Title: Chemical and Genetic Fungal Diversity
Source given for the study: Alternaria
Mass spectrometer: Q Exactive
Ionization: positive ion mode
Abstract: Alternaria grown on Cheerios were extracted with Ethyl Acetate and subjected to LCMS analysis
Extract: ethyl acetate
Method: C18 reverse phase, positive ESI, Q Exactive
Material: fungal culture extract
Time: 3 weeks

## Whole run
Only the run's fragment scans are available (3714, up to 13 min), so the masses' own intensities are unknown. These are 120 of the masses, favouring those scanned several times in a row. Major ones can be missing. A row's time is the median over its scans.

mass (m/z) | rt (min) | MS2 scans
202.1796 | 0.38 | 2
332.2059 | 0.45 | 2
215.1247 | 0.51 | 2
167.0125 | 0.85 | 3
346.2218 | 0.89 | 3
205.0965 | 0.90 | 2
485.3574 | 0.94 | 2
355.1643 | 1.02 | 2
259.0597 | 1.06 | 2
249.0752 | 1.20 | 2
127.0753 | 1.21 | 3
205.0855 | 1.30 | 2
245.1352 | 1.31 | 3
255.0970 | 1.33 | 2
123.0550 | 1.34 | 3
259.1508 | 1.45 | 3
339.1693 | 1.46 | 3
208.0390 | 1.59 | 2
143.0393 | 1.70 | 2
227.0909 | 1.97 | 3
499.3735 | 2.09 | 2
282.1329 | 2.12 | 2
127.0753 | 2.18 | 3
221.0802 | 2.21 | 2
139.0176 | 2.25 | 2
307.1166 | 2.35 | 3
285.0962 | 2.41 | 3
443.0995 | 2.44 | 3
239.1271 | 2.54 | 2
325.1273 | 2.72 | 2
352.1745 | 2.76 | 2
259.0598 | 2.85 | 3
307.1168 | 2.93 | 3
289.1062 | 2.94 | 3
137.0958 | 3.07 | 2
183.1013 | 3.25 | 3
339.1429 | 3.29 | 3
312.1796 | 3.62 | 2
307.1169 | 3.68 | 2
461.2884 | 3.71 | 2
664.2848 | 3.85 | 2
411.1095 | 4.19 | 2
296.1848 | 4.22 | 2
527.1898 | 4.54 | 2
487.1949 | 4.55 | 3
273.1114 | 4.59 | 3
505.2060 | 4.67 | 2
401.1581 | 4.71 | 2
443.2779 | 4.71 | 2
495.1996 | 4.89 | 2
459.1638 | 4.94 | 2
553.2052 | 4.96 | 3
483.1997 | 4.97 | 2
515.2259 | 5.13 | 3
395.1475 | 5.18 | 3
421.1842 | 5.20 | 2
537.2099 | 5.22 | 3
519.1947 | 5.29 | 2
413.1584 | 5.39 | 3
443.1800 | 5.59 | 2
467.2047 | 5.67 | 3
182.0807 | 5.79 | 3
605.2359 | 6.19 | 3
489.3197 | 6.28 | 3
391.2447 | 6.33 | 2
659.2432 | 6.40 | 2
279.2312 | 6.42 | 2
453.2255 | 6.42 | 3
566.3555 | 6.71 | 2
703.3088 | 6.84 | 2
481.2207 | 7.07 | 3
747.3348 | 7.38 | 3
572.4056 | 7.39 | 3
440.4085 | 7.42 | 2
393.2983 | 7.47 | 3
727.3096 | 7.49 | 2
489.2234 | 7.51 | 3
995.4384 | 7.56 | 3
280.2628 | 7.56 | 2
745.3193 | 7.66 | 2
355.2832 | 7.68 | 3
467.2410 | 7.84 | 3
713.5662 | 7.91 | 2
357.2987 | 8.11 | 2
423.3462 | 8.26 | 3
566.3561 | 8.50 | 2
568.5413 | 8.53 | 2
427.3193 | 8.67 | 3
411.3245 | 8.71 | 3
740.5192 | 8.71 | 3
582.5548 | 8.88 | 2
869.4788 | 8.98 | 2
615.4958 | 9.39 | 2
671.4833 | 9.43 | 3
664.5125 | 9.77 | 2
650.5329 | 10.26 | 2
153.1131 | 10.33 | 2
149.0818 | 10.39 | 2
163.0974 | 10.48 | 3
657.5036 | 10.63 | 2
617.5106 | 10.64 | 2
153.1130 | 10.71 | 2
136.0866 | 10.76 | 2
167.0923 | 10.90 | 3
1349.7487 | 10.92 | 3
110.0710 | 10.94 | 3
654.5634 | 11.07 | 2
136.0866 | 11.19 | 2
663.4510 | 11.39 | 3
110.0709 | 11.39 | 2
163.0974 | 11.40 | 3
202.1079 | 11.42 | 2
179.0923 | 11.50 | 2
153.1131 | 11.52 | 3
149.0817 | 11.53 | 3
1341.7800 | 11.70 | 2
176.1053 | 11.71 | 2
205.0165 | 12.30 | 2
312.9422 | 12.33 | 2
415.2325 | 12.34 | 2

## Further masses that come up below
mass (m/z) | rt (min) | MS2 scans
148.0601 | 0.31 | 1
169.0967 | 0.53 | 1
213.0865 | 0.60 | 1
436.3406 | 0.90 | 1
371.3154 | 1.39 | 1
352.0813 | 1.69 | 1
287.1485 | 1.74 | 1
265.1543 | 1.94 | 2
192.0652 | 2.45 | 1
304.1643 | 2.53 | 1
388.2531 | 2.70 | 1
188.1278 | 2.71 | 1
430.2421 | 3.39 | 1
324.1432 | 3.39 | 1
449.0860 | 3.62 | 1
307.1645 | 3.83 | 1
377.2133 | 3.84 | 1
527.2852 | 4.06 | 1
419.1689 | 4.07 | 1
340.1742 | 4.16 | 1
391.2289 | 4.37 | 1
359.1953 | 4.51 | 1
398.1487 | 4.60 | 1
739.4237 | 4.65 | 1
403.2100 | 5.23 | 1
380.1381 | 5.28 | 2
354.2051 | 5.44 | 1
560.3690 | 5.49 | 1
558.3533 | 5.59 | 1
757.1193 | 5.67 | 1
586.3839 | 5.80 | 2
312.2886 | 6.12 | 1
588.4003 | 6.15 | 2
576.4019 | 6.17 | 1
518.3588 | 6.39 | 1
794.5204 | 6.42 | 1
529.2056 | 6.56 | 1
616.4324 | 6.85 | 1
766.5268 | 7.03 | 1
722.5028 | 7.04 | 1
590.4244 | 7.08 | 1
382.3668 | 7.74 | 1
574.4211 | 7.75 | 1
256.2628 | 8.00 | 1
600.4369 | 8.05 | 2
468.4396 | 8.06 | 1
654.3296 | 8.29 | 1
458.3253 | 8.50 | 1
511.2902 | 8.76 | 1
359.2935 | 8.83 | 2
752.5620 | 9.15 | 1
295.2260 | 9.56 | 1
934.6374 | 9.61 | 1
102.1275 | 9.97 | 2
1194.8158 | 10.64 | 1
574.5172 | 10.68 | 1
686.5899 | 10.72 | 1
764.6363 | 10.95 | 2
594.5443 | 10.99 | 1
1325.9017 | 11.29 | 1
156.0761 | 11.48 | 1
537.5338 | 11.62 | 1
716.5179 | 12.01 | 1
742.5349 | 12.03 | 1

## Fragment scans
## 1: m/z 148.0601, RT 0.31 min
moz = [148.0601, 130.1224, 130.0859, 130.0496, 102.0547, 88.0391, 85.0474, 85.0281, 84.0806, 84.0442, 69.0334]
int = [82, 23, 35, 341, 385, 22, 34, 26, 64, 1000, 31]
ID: [M+H]+ of glutamic acid (C5H9NO4); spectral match. NC(CCC(=O)O)C(=O)O.
Peak assignments:
- m/z 84.0442 C4H6NO+ (CH2O2 + H2O lost)
- m/z 85.0281 C4H5O2+ (CH5NO2 lost)
- m/z 102.0547 C4H8NO2+ (CH2O2 lost)
- m/z 130.0496 C5H8NO3+ (H2O lost)
- m/z 148.0601 precursor

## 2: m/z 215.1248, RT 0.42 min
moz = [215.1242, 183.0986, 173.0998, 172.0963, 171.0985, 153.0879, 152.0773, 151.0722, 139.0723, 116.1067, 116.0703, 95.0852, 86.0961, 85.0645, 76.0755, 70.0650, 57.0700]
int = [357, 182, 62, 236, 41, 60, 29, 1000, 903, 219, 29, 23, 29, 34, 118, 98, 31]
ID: [M+H]+ of C7H14N6O2; best candidate, uncertain: 2-N,4-N-bis(methoxymethyl)-1,3,5-triazine-2,4,6-triamine, COCNc1nc(N)nc(NCOC)n1. Estimated probability 0.67. Likely class: Triazines.
Peak assignments:
- m/z 70.0650 C4H8N+ (C3H7N5O2 lost)
- m/z 76.0755 C3H10NO+ (C4H5N5O lost)
- m/z 183.0986 C6H11N6O+ (CH4O lost)
- m/z 215.1242 precursor
Structure candidates for C7H14N6O2 [M+H]+, most likely first:
- 0.67 2-N,4-N-bis(methoxymethyl)-1,3,5-triazine-2,4,6-triamine, COCNc1nc(N)nc(NCOC)n1
- 0.10 2-N,2-N-bis(methoxymethyl)-1,3,5-triazine-2,4,6-triamine, COCN(COC)c1nc(N)nc(N)n1
- 0.23 not listed

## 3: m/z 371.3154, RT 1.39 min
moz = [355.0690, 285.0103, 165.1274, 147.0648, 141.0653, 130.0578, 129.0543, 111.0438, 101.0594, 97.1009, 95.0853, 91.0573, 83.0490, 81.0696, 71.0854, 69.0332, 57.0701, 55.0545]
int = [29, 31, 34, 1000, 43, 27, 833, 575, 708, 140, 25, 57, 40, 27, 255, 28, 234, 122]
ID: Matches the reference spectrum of Di(2-ethylhexyl) adipate. Formula C22H42O4, ion [M+H]+, structure CCCCC(CC)COC(=O)CCCCC(=O)OCC(CC)CCCC. Compound class: Fatty Acyls.
Peak assignments:
- m/z 55.0545 C4H7+
- m/z 57.0701 C4H9+
- m/z 71.0854 C5H11+
- m/z 83.0490 C5H7O+
- m/z 101.0594 C5H9O2+
- m/z 111.0438 C6H7O2+
- m/z 129.0543 C6H9O3+
- m/z 147.0648 C6H11O4+

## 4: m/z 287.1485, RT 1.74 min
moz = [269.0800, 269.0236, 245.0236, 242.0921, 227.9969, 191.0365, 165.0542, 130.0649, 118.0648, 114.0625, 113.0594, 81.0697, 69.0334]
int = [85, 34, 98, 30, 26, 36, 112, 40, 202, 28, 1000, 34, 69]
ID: [M+H]+ of C14H22O6; best candidate, uncertain: C=C(C)C(=O)OCCOCCOCCOC(=O)C(=C)C. Estimated probability 0.61.
Peak assignments:
- m/z 69.0334 C4H5O+
- m/z 113.0594 C6H9O2+ (C8H14O4 lost)
Structure candidates for C14H22O6 [M+H]+, most likely first:
- 0.61 C=C(C)C(=O)OCCOCCOCCOC(=O)C(=C)C
- 0.39 not listed

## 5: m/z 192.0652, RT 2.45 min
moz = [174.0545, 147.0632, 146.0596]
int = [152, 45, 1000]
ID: [M+H]+ of C10H9NO3, probably (2-oxo-2,3-dihydro-1H-indol-3-yl)acetic acid, O=C(O)CC1C(O)=Nc2ccccc21. Estimated probability 0.78. Likely class: Indoles and derivatives.
Peak assignments:
- m/z 146.0596 C9H8NO+ (CH2O2 lost)
- m/z 174.0545 C10H8NO2+ (H2O lost)
Structure candidates for C10H9NO3 [M+H]+, most likely first:
- 0.78 (2-oxo-2,3-dihydro-1H-indol-3-yl)acetic acid, O=C(O)CC1C(O)=Nc2ccccc21
- 0.03 4-hydroxy-1,2-dihydroquinoline-2-carboxylic acid, O=C(O)C1C=C(O)c2ccccc2N1
- 0.19 not listed

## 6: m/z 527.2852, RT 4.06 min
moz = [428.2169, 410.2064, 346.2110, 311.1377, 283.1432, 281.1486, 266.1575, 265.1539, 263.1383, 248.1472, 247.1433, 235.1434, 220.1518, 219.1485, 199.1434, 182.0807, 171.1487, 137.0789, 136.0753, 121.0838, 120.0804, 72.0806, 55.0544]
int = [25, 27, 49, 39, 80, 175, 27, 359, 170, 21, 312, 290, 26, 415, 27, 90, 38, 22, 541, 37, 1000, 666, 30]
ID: [M+H]+ of C28H38N4O6; a weak lead is Val-Phe-Val-Tyr, CC(C)C(N)C(=O)NC(Cc1ccccc1)C(=O)NC(C(=O)NC(Cc1ccc(O)cc1)C(=O)O)C(C)C or something close to it. Estimated probability 0.53.
Peak assignments:
- m/z 72.0806 C4H10N+
- m/z 120.0804 C8H10N+
- m/z 136.0753 C8H10NO+
- m/z 182.0807 C9H12NO3+
- m/z 219.1485 C13H19N2O+
- m/z 235.1434 C13H19N2O2+
- m/z 247.1433 C14H19N2O2+
- m/z 263.1383 C14H19N2O3+
- m/z 265.1539 C14H21N2O3+
- m/z 281.1486 C14H21N2O4+
- m/z 283.1432 C17H19N2O2+
- m/z 346.2110 C19H28N3O3+ (C9H11NO3 lost)

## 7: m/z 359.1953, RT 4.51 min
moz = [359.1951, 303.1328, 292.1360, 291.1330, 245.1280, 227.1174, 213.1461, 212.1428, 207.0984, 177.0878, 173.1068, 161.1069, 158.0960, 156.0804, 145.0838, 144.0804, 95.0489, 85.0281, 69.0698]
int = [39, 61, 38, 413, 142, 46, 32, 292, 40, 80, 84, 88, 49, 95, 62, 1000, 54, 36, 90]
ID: [M+H]+ of C20H26N2O4; best candidate, uncertain: Solitumidine B, C=CC(C)(C)c1[nH]c2ccccc2c1CCNC(=O)CCC(O)C(=O)O. Estimated probability 0.67. Likely class: Indoles and derivatives.
Peak assignments:
- m/z 69.0698 C5H9+
- m/z 95.0489 C6H7O+
- m/z 144.0804 C10H10N+
- m/z 156.0804 C11H10N+
- m/z 158.0960 C11H12N+
- m/z 161.1069 C10H13N2+ (C10H14O4 lost)
- m/z 173.1068 C11H13N2+ (C9H14O4 lost)
- m/z 212.1428 C15H18N+ (C5H9NO4 lost)
- m/z 227.1174 C14H15N2O+ (C6H12O3 lost)
- m/z 245.1280 C14H17N2O2+ (C6H10O2 lost)
- m/z 291.1330 C15H19N2O4+ (C5H8 lost)
- m/z 303.1328 C16H19N2O4+ (C4H8 lost)
- m/z 359.1951 precursor
Structure candidates for C20H26N2O4 [M+H]+, most likely first:
- 0.67 Solitumidine B, C=CC(C)(C)c1[nH]c2ccccc2c1CCNC(=O)CCC(O)C(=O)O
- 0.33 not listed

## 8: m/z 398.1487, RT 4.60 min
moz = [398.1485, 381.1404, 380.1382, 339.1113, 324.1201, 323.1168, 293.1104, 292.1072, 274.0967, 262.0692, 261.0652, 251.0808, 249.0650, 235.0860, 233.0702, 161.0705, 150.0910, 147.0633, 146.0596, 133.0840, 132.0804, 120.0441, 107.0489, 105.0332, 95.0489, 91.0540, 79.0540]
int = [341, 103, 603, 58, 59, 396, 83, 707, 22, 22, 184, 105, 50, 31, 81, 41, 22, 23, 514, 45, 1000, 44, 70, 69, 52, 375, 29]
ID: [M+H]+ of C24H19N3O3, probably benzomalvin E, CN1C(=O)c2ccccc2-n2c(nc3ccccc3c2=O)C1C(O)c1ccccc1. Estimated probability 0.72. Likely class: Pyrimidodiazepines.
Peak assignments:
- m/z 91.0540 C7H7+ benzyl/tropylium
- m/z 95.0489 C6H7O+
- m/z 105.0332 C7H5O+ benzoyl
- m/z 107.0489 C7H7O+
- m/z 120.0441 C7H6NO+
- m/z 132.0804 C9H10N+
- m/z 146.0596 C9H8NO+
- m/z 161.0705 C9H9N2O+
- m/z 233.0702 C15H9N2O+ (C9H11NO2 lost)
- m/z 249.0650 C15H9N2O2+ (C9H11NO lost)
- m/z 251.0808 C15H11N2O2+ (C9H9NO lost)
- m/z 261.0652 C16H9N2O2+ (C8H11NO lost)
- m/z 292.1072 C17H14N3O2+ (C7H6O lost)
- m/z 323.1168 C22H15N2O+ (C2H5NO2 lost)
- m/z 339.1113 C22H15N2O2+ (C2H5NO lost)
- m/z 380.1382 C24H18N3O2+ (H2O lost)
- m/z 398.1485 precursor
Structure candidates for C24H19N3O3 [M+H]+, most likely first:
- 0.72 benzomalvin E, CN1C(=O)c2ccccc2-n2c(nc3ccccc3c2=O)C1C(O)c1ccccc1
- 0.28 not listed

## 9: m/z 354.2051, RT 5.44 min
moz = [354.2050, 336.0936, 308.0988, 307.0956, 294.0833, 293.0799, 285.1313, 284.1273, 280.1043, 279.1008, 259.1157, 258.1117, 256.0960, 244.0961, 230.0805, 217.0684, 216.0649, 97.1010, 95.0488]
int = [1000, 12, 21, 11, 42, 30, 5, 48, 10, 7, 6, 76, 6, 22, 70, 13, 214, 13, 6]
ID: Level 3: C22H27NO3 | [M+H]+ | CC12CC(C)CC(C)C1c1c(c(-c3ccc(O)cc3)c[nH]c1=O)OC2C or isomer.
Peak assignments:
- m/z 216.0649 C12H10NO3+ (C10H18 lost)
- m/z 230.0805 C13H12NO3+ (C9H16 lost)
- m/z 244.0961 C14H14NO3+ (C8H14 lost)
- m/z 258.1117 C15H16NO3+ (C7H12 lost)
- m/z 284.1273 C17H18NO3+ (C5H10 lost)
- m/z 354.2050 precursor

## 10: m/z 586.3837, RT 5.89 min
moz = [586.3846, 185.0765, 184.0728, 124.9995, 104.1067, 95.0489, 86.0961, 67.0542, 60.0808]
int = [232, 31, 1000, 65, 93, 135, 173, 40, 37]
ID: LPC 23:4, C31H56NO7P, [M+H]+; lysophosphatidylcholine by its class-specific fragments.
Peak assignments:
- m/z 67.0542 C5H7+
- m/z 86.0961 C5H12N+
- m/z 95.0489 C6H7O+
- m/z 104.1067 C5H14NO+
- m/z 124.9995 C2H6O4P+
- m/z 184.0728 C5H15NO4P+
- m/z 586.3846 precursor

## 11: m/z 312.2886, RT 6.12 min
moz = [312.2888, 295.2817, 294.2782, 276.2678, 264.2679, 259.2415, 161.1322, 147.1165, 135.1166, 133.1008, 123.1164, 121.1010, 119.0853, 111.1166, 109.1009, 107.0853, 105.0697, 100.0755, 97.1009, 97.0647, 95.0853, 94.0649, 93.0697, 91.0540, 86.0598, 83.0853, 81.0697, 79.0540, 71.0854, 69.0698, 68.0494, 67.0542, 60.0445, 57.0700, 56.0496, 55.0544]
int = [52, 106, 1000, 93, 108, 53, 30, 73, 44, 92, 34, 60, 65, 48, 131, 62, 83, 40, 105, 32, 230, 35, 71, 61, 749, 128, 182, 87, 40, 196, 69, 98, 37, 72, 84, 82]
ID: A weak lead: SPB 19:2;O2, C19H37NO2, [M+H]+. Estimated probability 0.88.
Peak assignments:
- m/z 55.0544 C4H7+
- m/z 56.0496 C3H6N+
- m/z 57.0700 C4H9+
- m/z 67.0542 C5H7+
- m/z 68.0494 C4H6N+
- m/z 69.0698 C5H9+
- m/z 71.0854 C5H11+
- m/z 79.0540 C6H7+
- m/z 81.0697 C6H9+
- m/z 83.0853 C6H11+
- m/z 86.0598 C4H8NO+
- m/z 91.0540 C7H7+
- m/z 93.0697 C7H9+
- m/z 95.0853 C7H11+
- m/z 97.1009 C7H13+
- m/z 100.0755 C5H10NO+
- m/z 105.0697 C8H9+
- m/z 107.0853 C8H11+
- m/z 109.1009 C8H13+
- m/z 111.1166 C8H15+
- m/z 119.0853 C9H11+
- m/z 121.1010 C9H13+
- m/z 133.1008 C10H13+
- m/z 135.1166 C10H15+
- m/z 147.1165 C11H15+
- m/z 259.2415 C19H31+ (2 H2O + NH3 lost)
- m/z 264.2679 C18H34N+ (CH4O2 lost)
- m/z 276.2678 C19H34N+ (2 H2O lost)
- m/z 294.2782 C19H36NO+ (H2O lost)
- m/z 312.2888 precursor

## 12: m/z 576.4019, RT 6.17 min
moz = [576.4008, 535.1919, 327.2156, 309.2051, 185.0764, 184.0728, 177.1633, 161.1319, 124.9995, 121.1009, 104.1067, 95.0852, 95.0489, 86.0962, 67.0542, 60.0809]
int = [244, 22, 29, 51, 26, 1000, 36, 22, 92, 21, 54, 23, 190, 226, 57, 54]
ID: LPC 22:2, C30H58NO7P, [M+H]+; lysophosphatidylcholine by its class-specific fragments.
Peak assignments:
- m/z 60.0809 C3H10N+
- m/z 67.0542 C5H7+
- m/z 86.0962 C5H12N+
- m/z 95.0489 C6H7O+
- m/z 104.1067 C5H14NO+
- m/z 124.9995 C2H6O4P+
- m/z 184.0728 C5H15NO4P+
- m/z 309.2051 C18H29O4+
- m/z 576.4008 precursor

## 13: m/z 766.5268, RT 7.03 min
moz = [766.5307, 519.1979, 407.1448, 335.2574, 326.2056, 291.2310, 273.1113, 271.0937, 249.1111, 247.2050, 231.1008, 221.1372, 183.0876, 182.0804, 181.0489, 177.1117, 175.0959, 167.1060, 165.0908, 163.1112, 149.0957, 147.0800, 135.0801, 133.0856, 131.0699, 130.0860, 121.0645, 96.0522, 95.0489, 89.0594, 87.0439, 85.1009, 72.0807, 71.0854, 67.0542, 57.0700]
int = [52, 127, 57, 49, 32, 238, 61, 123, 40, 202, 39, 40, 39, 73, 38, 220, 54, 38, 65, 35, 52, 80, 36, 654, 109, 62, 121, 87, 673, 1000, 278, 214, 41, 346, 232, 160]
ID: [M+NH4]+ of C39H72O13; a weak lead is CCCCCCCCCc1ccc(OCCOCCOCCOCCOCCOCCOCCOCCOCCOCCOCCOCCO)cc1 or something close to it. Estimated probability 0.52.
Peak assignments:
- m/z 57.0700 C4H9+
- m/z 67.0542 C5H7+
- m/z 71.0854 C5H11+
- m/z 85.1009 C6H13+
- m/z 87.0439 C4H7O2+
- m/z 89.0594 C4H9O2+
- m/z 95.0489 C6H7O+
- m/z 121.0645 C8H9O+
- m/z 131.0699 C6H11O3+
- m/z 133.0856 C6H13O3+
- m/z 147.0800 C10H11O+
- m/z 149.0957 C10H13O+
- m/z 165.0908 C10H13O2+
- m/z 175.0959 C8H15O4+
- m/z 177.1117 C8H17O4+
- m/z 182.0804 C9H12NO3+
- m/z 221.1372 C10H21O5+
- m/z 247.2050 C17H27O+
- m/z 249.1111 C14H17O4+
- m/z 273.1113 C16H17O4+
- m/z 291.2310 C19H31O2+
- m/z 335.2574 C21H35O3+
- m/z 766.5307 precursor
Structure candidates for C39H72O13 [M+NH4]+, most likely first:
- 0.34 CCCCCCCCCc1ccc(OCCOCCOCCOCCOCCOCCOCCOCCOCCOCCOCCOCCO)cc1
- 0.10 CCCCCCC(C)(C)c1ccc(OCCOCCOCCOCCOCCOCCOCCOCCOCCOCCOCCOCCO)cc1
- 0.06 CCC(C)CCC(CC)c1ccc(OCCOCCOCCOCCOCCOCCOCCOCCOCCOCCOCCOCCO)cc1
- 0.03 CCCCC(CCCC)c1ccc(OCCOCCOCCOCCOCCOCCOCCOCCOCCOCCOCCOCCO)cc1
- 0.47 not listed

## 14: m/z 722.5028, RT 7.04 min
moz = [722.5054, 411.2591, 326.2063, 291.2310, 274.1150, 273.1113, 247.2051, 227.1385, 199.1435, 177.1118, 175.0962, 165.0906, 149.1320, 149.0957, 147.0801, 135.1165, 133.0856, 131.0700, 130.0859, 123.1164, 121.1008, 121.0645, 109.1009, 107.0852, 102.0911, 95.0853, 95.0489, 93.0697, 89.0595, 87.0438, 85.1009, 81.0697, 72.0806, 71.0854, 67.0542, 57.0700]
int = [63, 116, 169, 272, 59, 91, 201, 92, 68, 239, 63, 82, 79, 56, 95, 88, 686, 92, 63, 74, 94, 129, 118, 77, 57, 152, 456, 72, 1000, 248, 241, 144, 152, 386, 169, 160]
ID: [M+NH4]+ of C37H68O12; a weak lead is CCCCCCCCCc1ccc(OCCOCCOCCOCCOCCOCCOCCOCCOCCOCCOCCO)cc1 or something close to it. Estimated probability 0.52. Likely class: Phenol ethers.
Peak assignments:
- m/z 57.0700 C4H9+
- m/z 67.0542 C5H7+
- m/z 71.0854 C5H11+
- m/z 81.0697 C6H9+
- m/z 85.1009 C6H13+
- m/z 87.0438 C4H7O2+
- m/z 89.0595 C4H9O2+
- m/z 93.0697 C7H9+
- m/z 95.0489 C6H7O+
- m/z 95.0853 C7H11+
- m/z 107.0852 C8H11+
- m/z 109.1009 C8H13+
- m/z 121.0645 C8H9O+
- m/z 121.1008 C9H13+
- m/z 123.1164 C9H15+
- m/z 131.0700 C6H11O3+
- m/z 133.0856 C6H13O3+
- m/z 135.1165 C10H15+
- m/z 147.0801 C10H11O+
- m/z 149.0957 C10H13O+
- m/z 149.1320 C11H17+
- m/z 165.0906 C10H13O2+
- m/z 175.0962 C8H15O4+
- m/z 177.1118 C8H17O4+
- m/z 247.2051 C17H27O+
- m/z 273.1113 C16H17O4+
- m/z 291.2310 C19H31O2+
- m/z 411.2591 C19H39O9+
- m/z 722.5054 precursor
Structure candidates for C37H68O12 [M+NH4]+, most likely first:
- 0.37 CCCCCCCCCc1ccc(OCCOCCOCCOCCOCCOCCOCCOCCOCCOCCOCCO)cc1
- 0.11 CCCCCCC(C)(C)c1ccc(OCCOCCOCCOCCOCCOCCOCCOCCOCCOCCOCCO)cc1
- 0.06 CCC(C)CCC(CC)c1ccc(OCCOCCOCCOCCOCCOCCOCCOCCOCCOCCOCCO)cc1
- 0.46 not listed

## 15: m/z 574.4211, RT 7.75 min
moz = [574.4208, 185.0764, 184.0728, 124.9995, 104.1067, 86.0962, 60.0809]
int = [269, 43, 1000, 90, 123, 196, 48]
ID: Probably LPC 23:1 or its isomer PC O-23:1, C31H62NO7P, as [M+H-H2O]+. Estimated probability 0.72.
Peak assignments:
- m/z 60.0809 C3H10N+
- m/z 86.0962 C5H12N+
- m/z 104.1067 C5H14NO+
- m/z 124.9995 C2H6O4P+
- m/z 184.0728 C5H15NO4P+
- m/z 574.4208 precursor

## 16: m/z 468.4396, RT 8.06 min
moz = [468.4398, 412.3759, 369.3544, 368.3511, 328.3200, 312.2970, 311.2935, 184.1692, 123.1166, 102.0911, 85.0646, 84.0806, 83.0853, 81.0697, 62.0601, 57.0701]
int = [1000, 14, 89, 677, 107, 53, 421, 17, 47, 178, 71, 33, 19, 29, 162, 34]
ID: [M+H]+ of C29H57NO3; probably CCCCCCCCCCCCCCCCCC(=O)OCCN1C(C)(C)CC(O)CC1(C)C or a near isomer. Estimated probability 0.71. Likely class: Fatty Acyls.
Peak assignments:
- m/z 57.0701 C4H9+
- m/z 62.0601 C2H8NO+
- m/z 81.0697 C6H9+
- m/z 84.0806 C5H10N+
- m/z 85.0646 C5H9O+
- m/z 102.0911 C5H12NO+
- m/z 123.1166 C9H15+
- m/z 311.2935 C20H39O2+ (C9H19NO lost)
- m/z 328.3200 C20H42NO2+ (C9H16O lost)
- m/z 368.3511 C23H46NO2+ (C6H12O lost)
- m/z 468.4398 precursor

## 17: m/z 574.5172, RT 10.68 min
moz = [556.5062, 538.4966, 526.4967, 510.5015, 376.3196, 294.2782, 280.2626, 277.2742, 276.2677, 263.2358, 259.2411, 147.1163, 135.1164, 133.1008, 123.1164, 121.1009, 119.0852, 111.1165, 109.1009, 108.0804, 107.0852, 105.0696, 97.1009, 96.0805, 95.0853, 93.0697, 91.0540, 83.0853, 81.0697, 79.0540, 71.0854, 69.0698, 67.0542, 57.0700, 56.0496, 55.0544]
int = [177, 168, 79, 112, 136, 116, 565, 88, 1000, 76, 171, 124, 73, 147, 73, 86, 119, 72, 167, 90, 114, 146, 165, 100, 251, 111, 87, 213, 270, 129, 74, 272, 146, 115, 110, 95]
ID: Probably Cer 37:4;O2, C37H67NO3, as [M+H]+. Estimated probability 0.79.
Peak assignments:
- m/z 55.0544 C4H7+
- m/z 56.0496 C3H6N+
- m/z 57.0700 C4H9+
- m/z 67.0542 C5H7+
- m/z 69.0698 C5H9+
- m/z 71.0854 C5H11+
- m/z 79.0540 C6H7+
- m/z 81.0697 C6H9+
- m/z 83.0853 C6H11+
- m/z 91.0540 C7H7+
- m/z 93.0697 C7H9+
- m/z 95.0853 C7H11+
- m/z 96.0805 C6H10N+
- m/z 97.1009 C7H13+
- m/z 105.0696 C8H9+
- m/z 107.0852 C8H11+
- m/z 108.0804 C7H10N+
- m/z 109.1009 C8H13+
- m/z 111.1165 C8H15+
- m/z 119.0852 C9H11+
- m/z 121.1009 C9H13+
- m/z 123.1164 C9H15+
- m/z 133.1008 C10H13+
- m/z 135.1164 C10H15+
- m/z 147.1163 C11H15+
- m/z 259.2411 C19H31+
- m/z 263.2358 C18H31O+
- m/z 276.2677 C19H34N+
- m/z 280.2626 C18H34NO+
- m/z 294.2782 C19H36NO+
- m/z 376.3196 C24H42NO2+ (C13H26O lost)
- m/z 510.5015 C36H64N+ (CH2O2 + H2O lost)
- m/z 526.4967 C36H64NO+ (CH4O2 lost)
- m/z 538.4966 C37H64NO+ (2 H2O lost)
- m/z 556.5062 C37H66NO2+ (H2O lost)

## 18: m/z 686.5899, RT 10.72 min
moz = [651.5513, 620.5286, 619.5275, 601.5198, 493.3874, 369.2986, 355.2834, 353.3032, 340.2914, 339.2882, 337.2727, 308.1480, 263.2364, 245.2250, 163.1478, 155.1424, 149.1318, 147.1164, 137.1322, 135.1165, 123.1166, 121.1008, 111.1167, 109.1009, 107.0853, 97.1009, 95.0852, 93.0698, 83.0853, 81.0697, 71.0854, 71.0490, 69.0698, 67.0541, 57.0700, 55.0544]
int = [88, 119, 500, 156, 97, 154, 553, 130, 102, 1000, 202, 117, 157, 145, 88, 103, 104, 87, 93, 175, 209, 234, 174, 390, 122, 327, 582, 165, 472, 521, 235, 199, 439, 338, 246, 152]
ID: [M+NH4]+ of C40H76O7; a weak lead is CCCCCCCCC=CCCCCCCCC(=O)OC(COCC(O)CO)COC(=O)CCCCCCCCCCCCCCC or something close to it. Estimated probability 0.51.
Peak assignments:
- m/z 55.0544 C4H7+
- m/z 57.0700 C4H9+
- m/z 67.0541 C5H7+
- m/z 69.0698 C5H9+
- m/z 71.0490 C4H7O+
- m/z 71.0854 C5H11+
- m/z 81.0697 C6H9+
- m/z 83.0853 C6H11+
- m/z 93.0698 C7H9+
- m/z 95.0852 C7H11+
- m/z 97.1009 C7H13+
- m/z 107.0853 C8H11+
- m/z 109.1009 C8H13+
- m/z 111.1167 C8H15+
- m/z 121.1008 C9H13+
- m/z 123.1166 C9H15+
- m/z 135.1165 C10H15+
- m/z 137.1322 C10H17+
- m/z 147.1164 C11H15+
- m/z 149.1318 C11H17+
- m/z 155.1424 C10H19O+
- m/z 163.1478 C12H19+
- m/z 245.2250 C18H29+
- m/z 263.2364 C18H31O+
- m/z 337.2727 C21H37O3+
- m/z 339.2882 C21H39O3+
- m/z 353.3032 C22H41O3+
- m/z 355.2834 C21H39O4+
- m/z 369.2986 C22H41O4+
- m/z 601.5198 C39H69O4+
- m/z 619.5275 C39H71O5+

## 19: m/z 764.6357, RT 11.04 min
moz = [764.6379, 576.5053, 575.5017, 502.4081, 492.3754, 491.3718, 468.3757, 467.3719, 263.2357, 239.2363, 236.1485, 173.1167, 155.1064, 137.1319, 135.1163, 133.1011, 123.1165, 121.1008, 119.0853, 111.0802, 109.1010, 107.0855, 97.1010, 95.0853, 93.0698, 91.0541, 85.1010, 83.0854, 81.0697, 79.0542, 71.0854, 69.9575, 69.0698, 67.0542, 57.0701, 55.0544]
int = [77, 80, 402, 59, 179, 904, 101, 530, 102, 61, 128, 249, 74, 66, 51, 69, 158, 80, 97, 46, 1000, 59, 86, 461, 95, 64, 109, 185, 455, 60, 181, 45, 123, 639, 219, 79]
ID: [M+H]+ of DGTS 36:2, C46H85NO7 (rule-based lipid annotation).
Peak assignments:
- m/z 55.0544 C4H7+
- m/z 57.0701 C4H9+
- m/z 67.0542 C5H7+
- m/z 69.0698 C5H9+
- m/z 71.0854 C5H11+
- m/z 79.0542 C6H7+
- m/z 81.0697 C6H9+
- m/z 83.0854 C6H11+
- m/z 85.1010 C6H13+
- m/z 91.0541 C7H7+
- m/z 93.0698 C7H9+
- m/z 95.0853 C7H11+
- m/z 97.1010 C7H13+
- m/z 107.0855 C8H11+
- m/z 109.1010 C8H13+
- m/z 111.0802 C7H11O+
- m/z 119.0853 C9H11+
- m/z 121.1008 C9H13+
- m/z 123.1165 C9H15+
- m/z 133.1011 C10H13+
- m/z 135.1163 C10H15+
- m/z 137.1319 C10H17+
- m/z 155.1064 C9H15O2+
- m/z 173.1167 C9H17O3+
- m/z 236.1485 C10H22NO5+
- m/z 239.2363 C16H31O+
- m/z 263.2357 C18H31O+
- m/z 467.3719 C28H51O5+
- m/z 491.3718 C30H51O5+
- m/z 502.4081 C28H56NO6+
- m/z 575.5017 C37H67O4+ (C9H19NO3 lost)
- m/z 764.6379 precursor

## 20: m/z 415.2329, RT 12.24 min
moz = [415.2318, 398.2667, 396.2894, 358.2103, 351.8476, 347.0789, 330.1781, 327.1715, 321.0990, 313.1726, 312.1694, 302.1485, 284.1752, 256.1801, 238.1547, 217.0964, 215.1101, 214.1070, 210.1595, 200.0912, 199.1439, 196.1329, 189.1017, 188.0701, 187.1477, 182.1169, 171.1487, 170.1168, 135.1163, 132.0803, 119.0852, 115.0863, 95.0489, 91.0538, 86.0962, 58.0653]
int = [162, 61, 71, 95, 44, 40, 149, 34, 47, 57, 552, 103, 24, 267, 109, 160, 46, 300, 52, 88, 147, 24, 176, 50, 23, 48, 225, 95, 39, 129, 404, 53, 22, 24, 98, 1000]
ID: C22H30N4O4, [M+H]+: Tentoxin or an isomer (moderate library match). CC(C)CC1NC(=O)C(C)N(C)C(=O)CNC(=O)C(=Cc2ccccc2)N(C)C1=O. Compound class: Organic acids and derivatives > Carboxylic acids and derivatives.
Peak assignments:
- m/z 58.0653 C3H8N+
- m/z 86.0962 C5H12N+
- m/z 91.0538 C7H7+
- m/z 115.0863 C5H11N2O+
- m/z 132.0803 C9H10N+
- m/z 171.1487 C9H19N2O+
- m/z 188.0701 C11H10NO2+
- m/z 189.1017 C11H13N2O+
- m/z 199.1439 C10H19N2O2+
- m/z 210.1595 C11H20N3O+
- m/z 217.0964 C12H13N2O2+ (C10H18N2O2 lost)
- m/z 238.1547 C12H20N3O2+ (C10H11NO2 lost)
- m/z 256.1801 C16H22N3+ (C6H9NO4 lost)
- m/z 284.1752 C17H22N3O+ (C5H9NO3 lost)
- m/z 312.1694 C18H22N3O2+ (C4H9NO2 lost)
- m/z 358.2103 C20H28N3O3+ (C2H3NO lost)
- m/z 415.2318 precursor

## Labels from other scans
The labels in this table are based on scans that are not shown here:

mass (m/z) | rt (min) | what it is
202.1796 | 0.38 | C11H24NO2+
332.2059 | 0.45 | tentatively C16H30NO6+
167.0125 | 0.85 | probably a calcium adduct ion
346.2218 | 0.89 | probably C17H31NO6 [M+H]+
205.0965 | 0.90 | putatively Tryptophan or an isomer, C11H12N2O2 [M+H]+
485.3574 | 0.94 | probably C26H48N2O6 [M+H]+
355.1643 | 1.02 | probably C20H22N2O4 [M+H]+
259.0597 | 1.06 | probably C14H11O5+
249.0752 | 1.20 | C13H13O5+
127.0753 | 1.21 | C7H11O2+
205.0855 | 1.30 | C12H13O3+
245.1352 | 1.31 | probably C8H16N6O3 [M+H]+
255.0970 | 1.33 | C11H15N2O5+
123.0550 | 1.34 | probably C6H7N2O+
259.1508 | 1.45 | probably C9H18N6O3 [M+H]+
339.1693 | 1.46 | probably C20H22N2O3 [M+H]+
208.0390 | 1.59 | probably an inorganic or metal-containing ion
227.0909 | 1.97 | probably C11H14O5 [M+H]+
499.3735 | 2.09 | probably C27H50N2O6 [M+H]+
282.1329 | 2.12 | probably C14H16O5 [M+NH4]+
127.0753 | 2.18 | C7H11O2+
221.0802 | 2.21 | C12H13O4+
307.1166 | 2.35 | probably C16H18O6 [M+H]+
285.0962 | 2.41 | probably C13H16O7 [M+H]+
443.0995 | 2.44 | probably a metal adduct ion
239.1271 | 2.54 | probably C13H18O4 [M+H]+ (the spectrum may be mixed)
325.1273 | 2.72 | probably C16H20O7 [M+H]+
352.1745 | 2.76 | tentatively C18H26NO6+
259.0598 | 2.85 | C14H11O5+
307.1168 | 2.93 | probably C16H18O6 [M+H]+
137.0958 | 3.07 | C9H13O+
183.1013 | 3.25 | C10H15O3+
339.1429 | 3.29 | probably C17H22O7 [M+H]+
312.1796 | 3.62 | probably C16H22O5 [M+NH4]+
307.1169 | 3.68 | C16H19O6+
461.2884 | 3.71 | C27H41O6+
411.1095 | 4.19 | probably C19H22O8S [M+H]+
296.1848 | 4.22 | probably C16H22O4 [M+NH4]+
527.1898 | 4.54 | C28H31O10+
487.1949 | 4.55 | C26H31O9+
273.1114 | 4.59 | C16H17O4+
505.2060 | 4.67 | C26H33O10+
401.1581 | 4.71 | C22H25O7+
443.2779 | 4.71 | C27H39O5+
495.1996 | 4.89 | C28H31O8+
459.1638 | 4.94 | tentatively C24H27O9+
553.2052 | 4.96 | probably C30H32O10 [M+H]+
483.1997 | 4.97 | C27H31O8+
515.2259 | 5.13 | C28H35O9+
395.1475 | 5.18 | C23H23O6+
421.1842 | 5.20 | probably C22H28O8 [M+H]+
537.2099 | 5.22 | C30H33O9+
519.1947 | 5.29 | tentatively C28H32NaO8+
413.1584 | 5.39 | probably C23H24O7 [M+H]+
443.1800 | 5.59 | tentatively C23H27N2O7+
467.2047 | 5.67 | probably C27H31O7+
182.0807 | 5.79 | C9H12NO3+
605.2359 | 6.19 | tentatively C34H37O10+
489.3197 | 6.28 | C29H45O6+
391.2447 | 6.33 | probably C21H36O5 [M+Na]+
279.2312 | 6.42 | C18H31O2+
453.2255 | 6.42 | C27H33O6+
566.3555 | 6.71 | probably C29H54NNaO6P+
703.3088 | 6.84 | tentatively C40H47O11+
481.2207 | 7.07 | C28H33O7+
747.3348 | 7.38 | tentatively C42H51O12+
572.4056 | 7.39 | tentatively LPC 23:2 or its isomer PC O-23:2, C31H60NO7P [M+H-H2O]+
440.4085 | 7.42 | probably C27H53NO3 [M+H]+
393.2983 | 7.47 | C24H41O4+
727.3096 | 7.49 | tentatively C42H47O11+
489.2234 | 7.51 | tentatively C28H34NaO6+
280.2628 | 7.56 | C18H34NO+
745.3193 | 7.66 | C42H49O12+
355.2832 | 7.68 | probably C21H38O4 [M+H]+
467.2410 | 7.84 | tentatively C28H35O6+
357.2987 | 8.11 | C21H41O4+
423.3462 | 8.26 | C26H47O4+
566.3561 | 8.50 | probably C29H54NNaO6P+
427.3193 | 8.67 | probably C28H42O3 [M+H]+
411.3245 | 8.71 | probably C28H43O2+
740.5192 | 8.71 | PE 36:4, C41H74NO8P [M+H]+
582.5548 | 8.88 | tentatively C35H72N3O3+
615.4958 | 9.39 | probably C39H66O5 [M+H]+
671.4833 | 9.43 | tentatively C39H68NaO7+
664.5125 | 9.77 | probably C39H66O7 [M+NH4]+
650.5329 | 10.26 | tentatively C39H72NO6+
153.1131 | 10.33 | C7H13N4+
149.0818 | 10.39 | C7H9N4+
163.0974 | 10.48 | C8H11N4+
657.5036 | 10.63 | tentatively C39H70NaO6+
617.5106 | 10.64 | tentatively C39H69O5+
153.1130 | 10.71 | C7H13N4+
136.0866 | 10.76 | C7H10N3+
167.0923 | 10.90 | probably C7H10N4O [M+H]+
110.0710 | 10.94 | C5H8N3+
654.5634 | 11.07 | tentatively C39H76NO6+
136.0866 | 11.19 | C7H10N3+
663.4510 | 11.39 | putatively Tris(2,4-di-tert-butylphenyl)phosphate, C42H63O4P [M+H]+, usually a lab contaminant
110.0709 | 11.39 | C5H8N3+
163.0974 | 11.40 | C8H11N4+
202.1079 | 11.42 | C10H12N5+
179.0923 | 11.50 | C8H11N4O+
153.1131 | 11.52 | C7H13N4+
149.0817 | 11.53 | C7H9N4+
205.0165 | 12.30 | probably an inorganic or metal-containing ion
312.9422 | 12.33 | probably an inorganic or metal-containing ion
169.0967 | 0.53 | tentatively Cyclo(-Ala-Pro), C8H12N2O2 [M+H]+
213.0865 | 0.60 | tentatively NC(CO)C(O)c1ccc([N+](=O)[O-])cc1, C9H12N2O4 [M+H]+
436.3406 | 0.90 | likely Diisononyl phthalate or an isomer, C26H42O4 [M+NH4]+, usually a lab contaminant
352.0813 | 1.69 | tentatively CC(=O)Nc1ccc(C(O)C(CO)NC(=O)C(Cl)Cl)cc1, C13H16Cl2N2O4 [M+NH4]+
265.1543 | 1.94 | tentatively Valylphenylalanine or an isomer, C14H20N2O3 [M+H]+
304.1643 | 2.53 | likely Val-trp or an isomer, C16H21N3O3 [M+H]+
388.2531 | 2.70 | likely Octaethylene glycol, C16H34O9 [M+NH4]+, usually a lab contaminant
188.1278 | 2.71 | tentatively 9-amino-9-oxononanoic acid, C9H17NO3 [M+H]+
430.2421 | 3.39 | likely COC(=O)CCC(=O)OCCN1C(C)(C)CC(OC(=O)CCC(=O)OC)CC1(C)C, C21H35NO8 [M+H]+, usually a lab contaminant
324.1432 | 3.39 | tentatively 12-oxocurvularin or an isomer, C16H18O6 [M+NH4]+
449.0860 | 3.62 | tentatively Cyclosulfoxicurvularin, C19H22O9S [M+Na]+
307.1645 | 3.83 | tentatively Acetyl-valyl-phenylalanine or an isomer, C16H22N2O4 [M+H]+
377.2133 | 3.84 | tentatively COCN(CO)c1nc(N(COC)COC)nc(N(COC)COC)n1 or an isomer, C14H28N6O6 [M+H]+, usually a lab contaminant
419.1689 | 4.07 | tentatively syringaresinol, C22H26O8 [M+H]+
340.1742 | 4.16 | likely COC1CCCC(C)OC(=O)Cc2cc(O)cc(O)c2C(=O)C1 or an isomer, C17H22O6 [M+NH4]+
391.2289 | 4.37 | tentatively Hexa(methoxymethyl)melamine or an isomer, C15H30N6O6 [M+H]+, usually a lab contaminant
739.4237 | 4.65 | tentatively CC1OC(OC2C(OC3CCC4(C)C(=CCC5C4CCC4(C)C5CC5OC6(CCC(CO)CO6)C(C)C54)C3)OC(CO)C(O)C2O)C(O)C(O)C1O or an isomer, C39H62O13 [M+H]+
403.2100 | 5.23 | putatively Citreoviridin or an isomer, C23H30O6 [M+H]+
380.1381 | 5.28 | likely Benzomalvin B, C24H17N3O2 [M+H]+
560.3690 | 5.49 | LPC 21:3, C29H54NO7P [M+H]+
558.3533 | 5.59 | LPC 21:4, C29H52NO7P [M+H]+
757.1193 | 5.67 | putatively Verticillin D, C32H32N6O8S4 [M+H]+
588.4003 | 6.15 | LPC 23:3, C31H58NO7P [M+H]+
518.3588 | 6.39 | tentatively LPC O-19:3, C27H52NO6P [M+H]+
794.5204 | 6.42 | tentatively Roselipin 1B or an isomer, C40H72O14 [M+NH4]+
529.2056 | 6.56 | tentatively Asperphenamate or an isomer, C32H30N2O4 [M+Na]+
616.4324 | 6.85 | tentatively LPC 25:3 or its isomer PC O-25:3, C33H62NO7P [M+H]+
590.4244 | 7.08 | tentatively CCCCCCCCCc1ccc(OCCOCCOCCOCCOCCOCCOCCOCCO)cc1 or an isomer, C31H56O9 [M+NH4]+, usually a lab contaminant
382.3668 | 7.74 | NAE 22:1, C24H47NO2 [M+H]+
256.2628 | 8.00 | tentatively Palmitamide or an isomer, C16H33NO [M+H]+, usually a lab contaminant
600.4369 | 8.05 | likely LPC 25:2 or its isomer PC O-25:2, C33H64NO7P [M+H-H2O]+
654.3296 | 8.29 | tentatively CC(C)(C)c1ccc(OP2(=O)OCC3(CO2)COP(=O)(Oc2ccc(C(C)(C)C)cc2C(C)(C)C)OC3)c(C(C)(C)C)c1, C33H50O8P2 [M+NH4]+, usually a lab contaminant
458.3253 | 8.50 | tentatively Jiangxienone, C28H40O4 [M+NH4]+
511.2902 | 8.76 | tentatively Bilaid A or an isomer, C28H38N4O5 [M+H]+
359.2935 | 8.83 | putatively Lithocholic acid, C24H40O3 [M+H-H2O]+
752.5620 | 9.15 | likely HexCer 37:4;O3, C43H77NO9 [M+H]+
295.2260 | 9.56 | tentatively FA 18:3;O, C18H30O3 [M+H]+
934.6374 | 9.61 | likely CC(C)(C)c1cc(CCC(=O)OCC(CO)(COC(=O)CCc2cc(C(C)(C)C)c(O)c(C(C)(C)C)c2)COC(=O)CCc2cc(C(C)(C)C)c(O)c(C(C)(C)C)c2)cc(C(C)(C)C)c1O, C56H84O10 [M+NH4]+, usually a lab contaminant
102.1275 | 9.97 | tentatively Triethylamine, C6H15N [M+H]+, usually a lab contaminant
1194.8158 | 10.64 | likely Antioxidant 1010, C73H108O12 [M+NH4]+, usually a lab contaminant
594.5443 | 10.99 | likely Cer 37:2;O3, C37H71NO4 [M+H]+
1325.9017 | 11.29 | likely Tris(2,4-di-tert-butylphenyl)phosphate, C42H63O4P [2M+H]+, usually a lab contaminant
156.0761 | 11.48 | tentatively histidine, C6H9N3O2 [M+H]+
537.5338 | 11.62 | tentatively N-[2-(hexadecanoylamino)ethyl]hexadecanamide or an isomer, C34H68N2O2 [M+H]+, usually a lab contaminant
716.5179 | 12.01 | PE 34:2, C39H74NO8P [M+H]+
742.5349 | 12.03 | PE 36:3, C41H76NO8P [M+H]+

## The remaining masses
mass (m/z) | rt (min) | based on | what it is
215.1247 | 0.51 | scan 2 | tentatively 2-N,4-N-bis(methoxymethyl)-1,3,5-triazine-2,4,6-triamine, C7H14N6O2 [M+H]+, usually a lab contaminant
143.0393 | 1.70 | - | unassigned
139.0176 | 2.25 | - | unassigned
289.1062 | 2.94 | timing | probably [M+H-H2O]+ of the molecule that gives 307.1168 (C16H18O6)
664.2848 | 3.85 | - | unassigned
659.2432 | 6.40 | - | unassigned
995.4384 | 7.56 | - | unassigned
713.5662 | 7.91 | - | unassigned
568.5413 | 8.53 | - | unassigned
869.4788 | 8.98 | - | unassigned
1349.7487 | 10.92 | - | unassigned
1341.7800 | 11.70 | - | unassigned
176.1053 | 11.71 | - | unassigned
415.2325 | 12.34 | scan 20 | tentatively Tentoxin or an isomer, C22H30N4O4 [M+H]+
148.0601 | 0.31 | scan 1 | putatively glutamic acid, C5H9NO4 [M+H]+
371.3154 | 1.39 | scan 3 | putatively Di(2-ethylhexyl) adipate, C22H42O4 [M+H]+, usually a lab contaminant
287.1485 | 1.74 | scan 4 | tentatively C=C(C)C(=O)OCCOCCOCCOC(=O)C(=C)C, C14H22O6 [M+H]+, usually a lab contaminant
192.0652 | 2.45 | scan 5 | likely (2-oxo-2,3-dihydro-1H-indol-3-yl)acetic acid, C10H9NO3 [M+H]+
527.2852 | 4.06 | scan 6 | tentatively Val-Phe-Val-Tyr or an isomer, C28H38N4O6 [M+H]+
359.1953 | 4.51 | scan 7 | tentatively Solitumidine B, C20H26N2O4 [M+H]+
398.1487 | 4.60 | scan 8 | likely benzomalvin E, C24H19N3O3 [M+H]+
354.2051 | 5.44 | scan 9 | tentatively CC1CC(C)C2c3c(c(-c4ccc(O)cc4)c[nH]c3=O)OC(C)C2(C)C1 or an isomer, C22H27NO3 [M+H]+
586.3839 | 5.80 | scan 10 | LPC 23:4, C31H56NO7P [M+H]+
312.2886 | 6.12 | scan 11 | tentatively SPB 19:2;O2, C19H37NO2 [M+H]+
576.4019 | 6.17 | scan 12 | LPC 22:2, C30H58NO7P [M+H]+
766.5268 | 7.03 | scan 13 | tentatively CCCCCCCCCc1ccc(OCCOCCOCCOCCOCCOCCOCCOCCOCCOCCOCCOCCO)cc1 or an isomer, C39H72O13 [M+NH4]+, usually a lab contaminant
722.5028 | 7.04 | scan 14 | tentatively CCCCCCCCCc1ccc(OCCOCCOCCOCCOCCOCCOCCOCCOCCOCCOCCO)cc1 or an isomer, C37H68O12 [M+NH4]+, usually a lab contaminant
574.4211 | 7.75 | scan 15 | likely LPC 23:1 or its isomer PC O-23:1, C31H62NO7P [M+H-H2O]+
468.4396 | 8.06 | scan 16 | likely CCCCCCCCCCCCCCCCCC(=O)OCCN1C(C)(C)CC(O)CC1(C)C or an isomer, C29H57NO3 [M+H]+, usually a lab contaminant
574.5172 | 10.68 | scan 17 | likely Cer 37:4;O2, C37H67NO3 [M+H]+
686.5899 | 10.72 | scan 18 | tentatively CCCCCCCCC=CCCCCCCCC(=O)OC(COCC(O)CO)COC(=O)CCCCCCCCCCCCCCC or an isomer, C40H76O7 [M+NH4]+
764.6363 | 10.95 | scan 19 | DGTS 36:2, C46H85NO7 [M+H]+

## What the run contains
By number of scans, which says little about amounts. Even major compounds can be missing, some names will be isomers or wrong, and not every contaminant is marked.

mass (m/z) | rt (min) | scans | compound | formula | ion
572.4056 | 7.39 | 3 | tentatively LPC 23:2 or its isomer PC O-23:2 | C31H60NO7P | [M+H-H2O]+
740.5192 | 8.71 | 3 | PE 36:4 | C41H74NO8P | [M+H]+
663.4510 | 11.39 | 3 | putatively Tris(2,4-di-tert-butylphenyl)phosphate, usually a lab contaminant | C42H63O4P | [M+H]+
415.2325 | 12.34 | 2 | tentatively Tentoxin or an isomer | C22H30N4O4 | [M+H]+
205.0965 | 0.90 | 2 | putatively Tryptophan or an isomer | C11H12N2O2 | [M+H]+
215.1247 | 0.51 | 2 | tentatively 2-N,4-N-bis(methoxymethyl)-1,3,5-triazine-2,4,6-triamine, usually a lab contaminant | C7H14N6O2 | [M+H]+
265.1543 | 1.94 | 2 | tentatively Valylphenylalanine or an isomer | C14H20N2O3 | [M+H]+
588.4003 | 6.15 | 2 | LPC 23:3 | C31H58NO7P | [M+H]+
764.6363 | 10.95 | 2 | DGTS 36:2 | C46H85NO7 | [M+H]+
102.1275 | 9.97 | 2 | tentatively Triethylamine, usually a lab contaminant | C6H15N | [M+H]+
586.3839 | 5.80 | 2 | LPC 23:4 | C31H56NO7P | [M+H]+
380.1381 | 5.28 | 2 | likely Benzomalvin B | C24H17N3O2 | [M+H]+
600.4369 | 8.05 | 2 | likely LPC 25:2 or its isomer PC O-25:2 | C33H64NO7P | [M+H-H2O]+
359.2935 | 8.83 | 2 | putatively Lithocholic acid | C24H40O3 | [M+H-H2O]+
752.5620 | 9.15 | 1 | likely HexCer 37:4;O3 | C43H77NO9 | [M+H]+
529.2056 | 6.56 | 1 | tentatively Asperphenamate or an isomer | C32H30N2O4 | [M+Na]+
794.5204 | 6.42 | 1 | tentatively Roselipin 1B or an isomer | C40H72O14 | [M+NH4]+
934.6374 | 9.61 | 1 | likely CC(C)(C)c1cc(CCC(=O)OCC(CO)(COC(=O)CCc2cc(C(C)(C)C)c(O)c(C(C)(C)C)c2)COC(=O)CCc2cc(C(C)(C)C)c(O)c(C(C)(C)C)c2)cc(C(C)(C)C)c1O, usually a lab contaminant | C56H84O10 | [M+NH4]+
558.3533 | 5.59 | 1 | LPC 21:4 | C29H52NO7P | [M+H]+
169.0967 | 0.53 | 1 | tentatively Cyclo(-Ala-Pro) | C8H12N2O2 | [M+H]+
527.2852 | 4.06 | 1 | tentatively Val-Phe-Val-Tyr or an isomer | C28H38N4O6 | [M+H]+
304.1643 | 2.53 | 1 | likely Val-trp or an isomer | C16H21N3O3 | [M+H]+
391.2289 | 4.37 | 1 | tentatively Hexa(methoxymethyl)melamine or an isomer, usually a lab contaminant | C15H30N6O6 | [M+H]+
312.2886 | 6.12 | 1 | tentatively SPB 19:2;O2 | C19H37NO2 | [M+H]+
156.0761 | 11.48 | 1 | tentatively histidine | C6H9N3O2 | [M+H]+
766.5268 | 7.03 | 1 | tentatively CCCCCCCCCc1ccc(OCCOCCOCCOCCOCCOCCOCCOCCOCCOCCOCCOCCO)cc1 or an isomer, usually a lab contaminant | C39H72O13 | [M+NH4]+
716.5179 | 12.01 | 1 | PE 34:2 | C39H74NO8P | [M+H]+
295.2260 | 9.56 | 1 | tentatively FA 18:3;O | C18H30O3 | [M+H]+
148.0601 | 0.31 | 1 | putatively glutamic acid | C5H9NO4 | [M+H]+
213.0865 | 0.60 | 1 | tentatively NC(CO)C(O)c1ccc([N+](=O)[O-])cc1 | C9H12N2O4 | [M+H]+
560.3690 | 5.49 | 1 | LPC 21:3 | C29H54NO7P | [M+H]+
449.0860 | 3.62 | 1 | tentatively Cyclosulfoxicurvularin | C19H22O9S | [M+Na]+
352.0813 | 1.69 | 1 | tentatively CC(=O)Nc1ccc(C(O)C(CO)NC(=O)C(Cl)Cl)cc1 | C13H16Cl2N2O4 | [M+NH4]+
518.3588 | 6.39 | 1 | tentatively LPC O-19:3 | C27H52NO6P | [M+H]+
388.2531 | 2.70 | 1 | likely Octaethylene glycol, usually a lab contaminant | C16H34O9 | [M+NH4]+
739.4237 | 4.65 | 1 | tentatively CC1OC(OC2C(OC3CCC4(C)C(=CCC5C4CCC4(C)C5CC5OC6(CCC(CO)CO6)C(C)C54)C3)OC(CO)C(O)C2O)C(O)C(O)C1O or an isomer | C39H62O13 | [M+H]+
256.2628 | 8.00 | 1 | tentatively Palmitamide or an isomer, usually a lab contaminant | C16H33NO | [M+H]+
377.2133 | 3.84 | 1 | tentatively COCN(CO)c1nc(N(COC)COC)nc(N(COC)COC)n1 or an isomer, usually a lab contaminant | C14H28N6O6 | [M+H]+
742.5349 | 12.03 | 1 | PE 36:3 | C41H76NO8P | [M+H]+
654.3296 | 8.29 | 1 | tentatively CC(C)(C)c1ccc(OP2(=O)OCC3(CO2)COP(=O)(Oc2ccc(C(C)(C)C)cc2C(C)(C)C)OC3)c(C(C)(C)C)c1, usually a lab contaminant | C33H50O8P2 | [M+NH4]+
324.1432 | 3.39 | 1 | tentatively 12-oxocurvularin or an isomer | C16H18O6 | [M+NH4]+
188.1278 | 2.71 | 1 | tentatively 9-amino-9-oxononanoic acid | C9H17NO3 | [M+H]+
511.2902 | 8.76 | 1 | tentatively Bilaid A or an isomer | C28H38N4O5 | [M+H]+
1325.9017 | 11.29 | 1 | likely Tris(2,4-di-tert-butylphenyl)phosphate, usually a lab contaminant | C42H63O4P | [2M+H]+
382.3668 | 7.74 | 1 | NAE 22:1 | C24H47NO2 | [M+H]+
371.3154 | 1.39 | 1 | putatively Di(2-ethylhexyl) adipate, usually a lab contaminant | C22H42O4 | [M+H]+
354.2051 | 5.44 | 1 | tentatively CC1CC(C)C2c3c(c(-c4ccc(O)cc4)c[nH]c3=O)OC(C)C2(C)C1 or an isomer | C22H27NO3 | [M+H]+
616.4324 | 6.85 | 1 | tentatively LPC 25:3 or its isomer PC O-25:3 | C33H62NO7P | [M+H]+
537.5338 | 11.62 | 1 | tentatively N-[2-(hexadecanoylamino)ethyl]hexadecanamide or an isomer, usually a lab contaminant | C34H68N2O2 | [M+H]+
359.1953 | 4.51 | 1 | tentatively Solitumidine B | C20H26N2O4 | [M+H]+
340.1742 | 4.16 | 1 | likely COC1CCCC(C)OC(=O)Cc2cc(O)cc(O)c2C(=O)C1 or an isomer | C17H22O6 | [M+NH4]+
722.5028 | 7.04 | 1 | tentatively CCCCCCCCCc1ccc(OCCOCCOCCOCCOCCOCCOCCOCCOCCOCCOCCO)cc1 or an isomer, usually a lab contaminant | C37H68O12 | [M+NH4]+
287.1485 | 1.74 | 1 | tentatively C=C(C)C(=O)OCCOCCOCCOC(=O)C(=C)C, usually a lab contaminant | C14H22O6 | [M+H]+
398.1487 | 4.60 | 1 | likely benzomalvin E | C24H19N3O3 | [M+H]+
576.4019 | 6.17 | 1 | LPC 22:2 | C30H58NO7P | [M+H]+
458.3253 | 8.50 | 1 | tentatively Jiangxienone | C28H40O4 | [M+NH4]+
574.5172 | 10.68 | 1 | likely Cer 37:4;O2 | C37H67NO3 | [M+H]+
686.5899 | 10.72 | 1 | tentatively CCCCCCCCC=CCCCCCCCC(=O)OC(COCC(O)CO)COC(=O)CCCCCCCCCCCCCCC or an isomer | C40H76O7 | [M+NH4]+
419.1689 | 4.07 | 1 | tentatively syringaresinol | C22H26O8 | [M+H]+
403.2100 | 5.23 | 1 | putatively Citreoviridin or an isomer | C23H30O6 | [M+H]+
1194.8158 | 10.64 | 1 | likely Antioxidant 1010, usually a lab contaminant | C73H108O12 | [M+NH4]+
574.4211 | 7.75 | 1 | likely LPC 23:1 or its isomer PC O-23:1 | C31H62NO7P | [M+H-H2O]+
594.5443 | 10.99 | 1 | likely Cer 37:2;O3 | C37H71NO4 | [M+H]+
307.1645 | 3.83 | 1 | tentatively Acetyl-valyl-phenylalanine or an isomer | C16H22N2O4 | [M+H]+
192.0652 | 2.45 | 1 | likely (2-oxo-2,3-dihydro-1H-indol-3-yl)acetic acid | C10H9NO3 | [M+H]+
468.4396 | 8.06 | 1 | likely CCCCCCCCCCCCCCCCCC(=O)OCCN1C(C)(C)CC(O)CC1(C)C or an isomer, usually a lab contaminant | C29H57NO3 | [M+H]+
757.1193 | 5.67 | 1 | putatively Verticillin D | C32H32N6O8S4 | [M+H]+
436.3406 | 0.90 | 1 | likely Diisononyl phthalate or an isomer, usually a lab contaminant | C26H42O4 | [M+NH4]+
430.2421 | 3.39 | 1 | likely COC(=O)CCC(=O)OCCN1C(C)(C)CC(OC(=O)CCC(=O)OC)CC1(C)C, usually a lab contaminant | C21H35NO8 | [M+H]+
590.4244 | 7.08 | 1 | tentatively CCCCCCCCCc1ccc(OCCOCCOCCOCCOCCOCCOCCOCCO)cc1 or an isomer, usually a lab contaminant | C31H56O9 | [M+NH4]+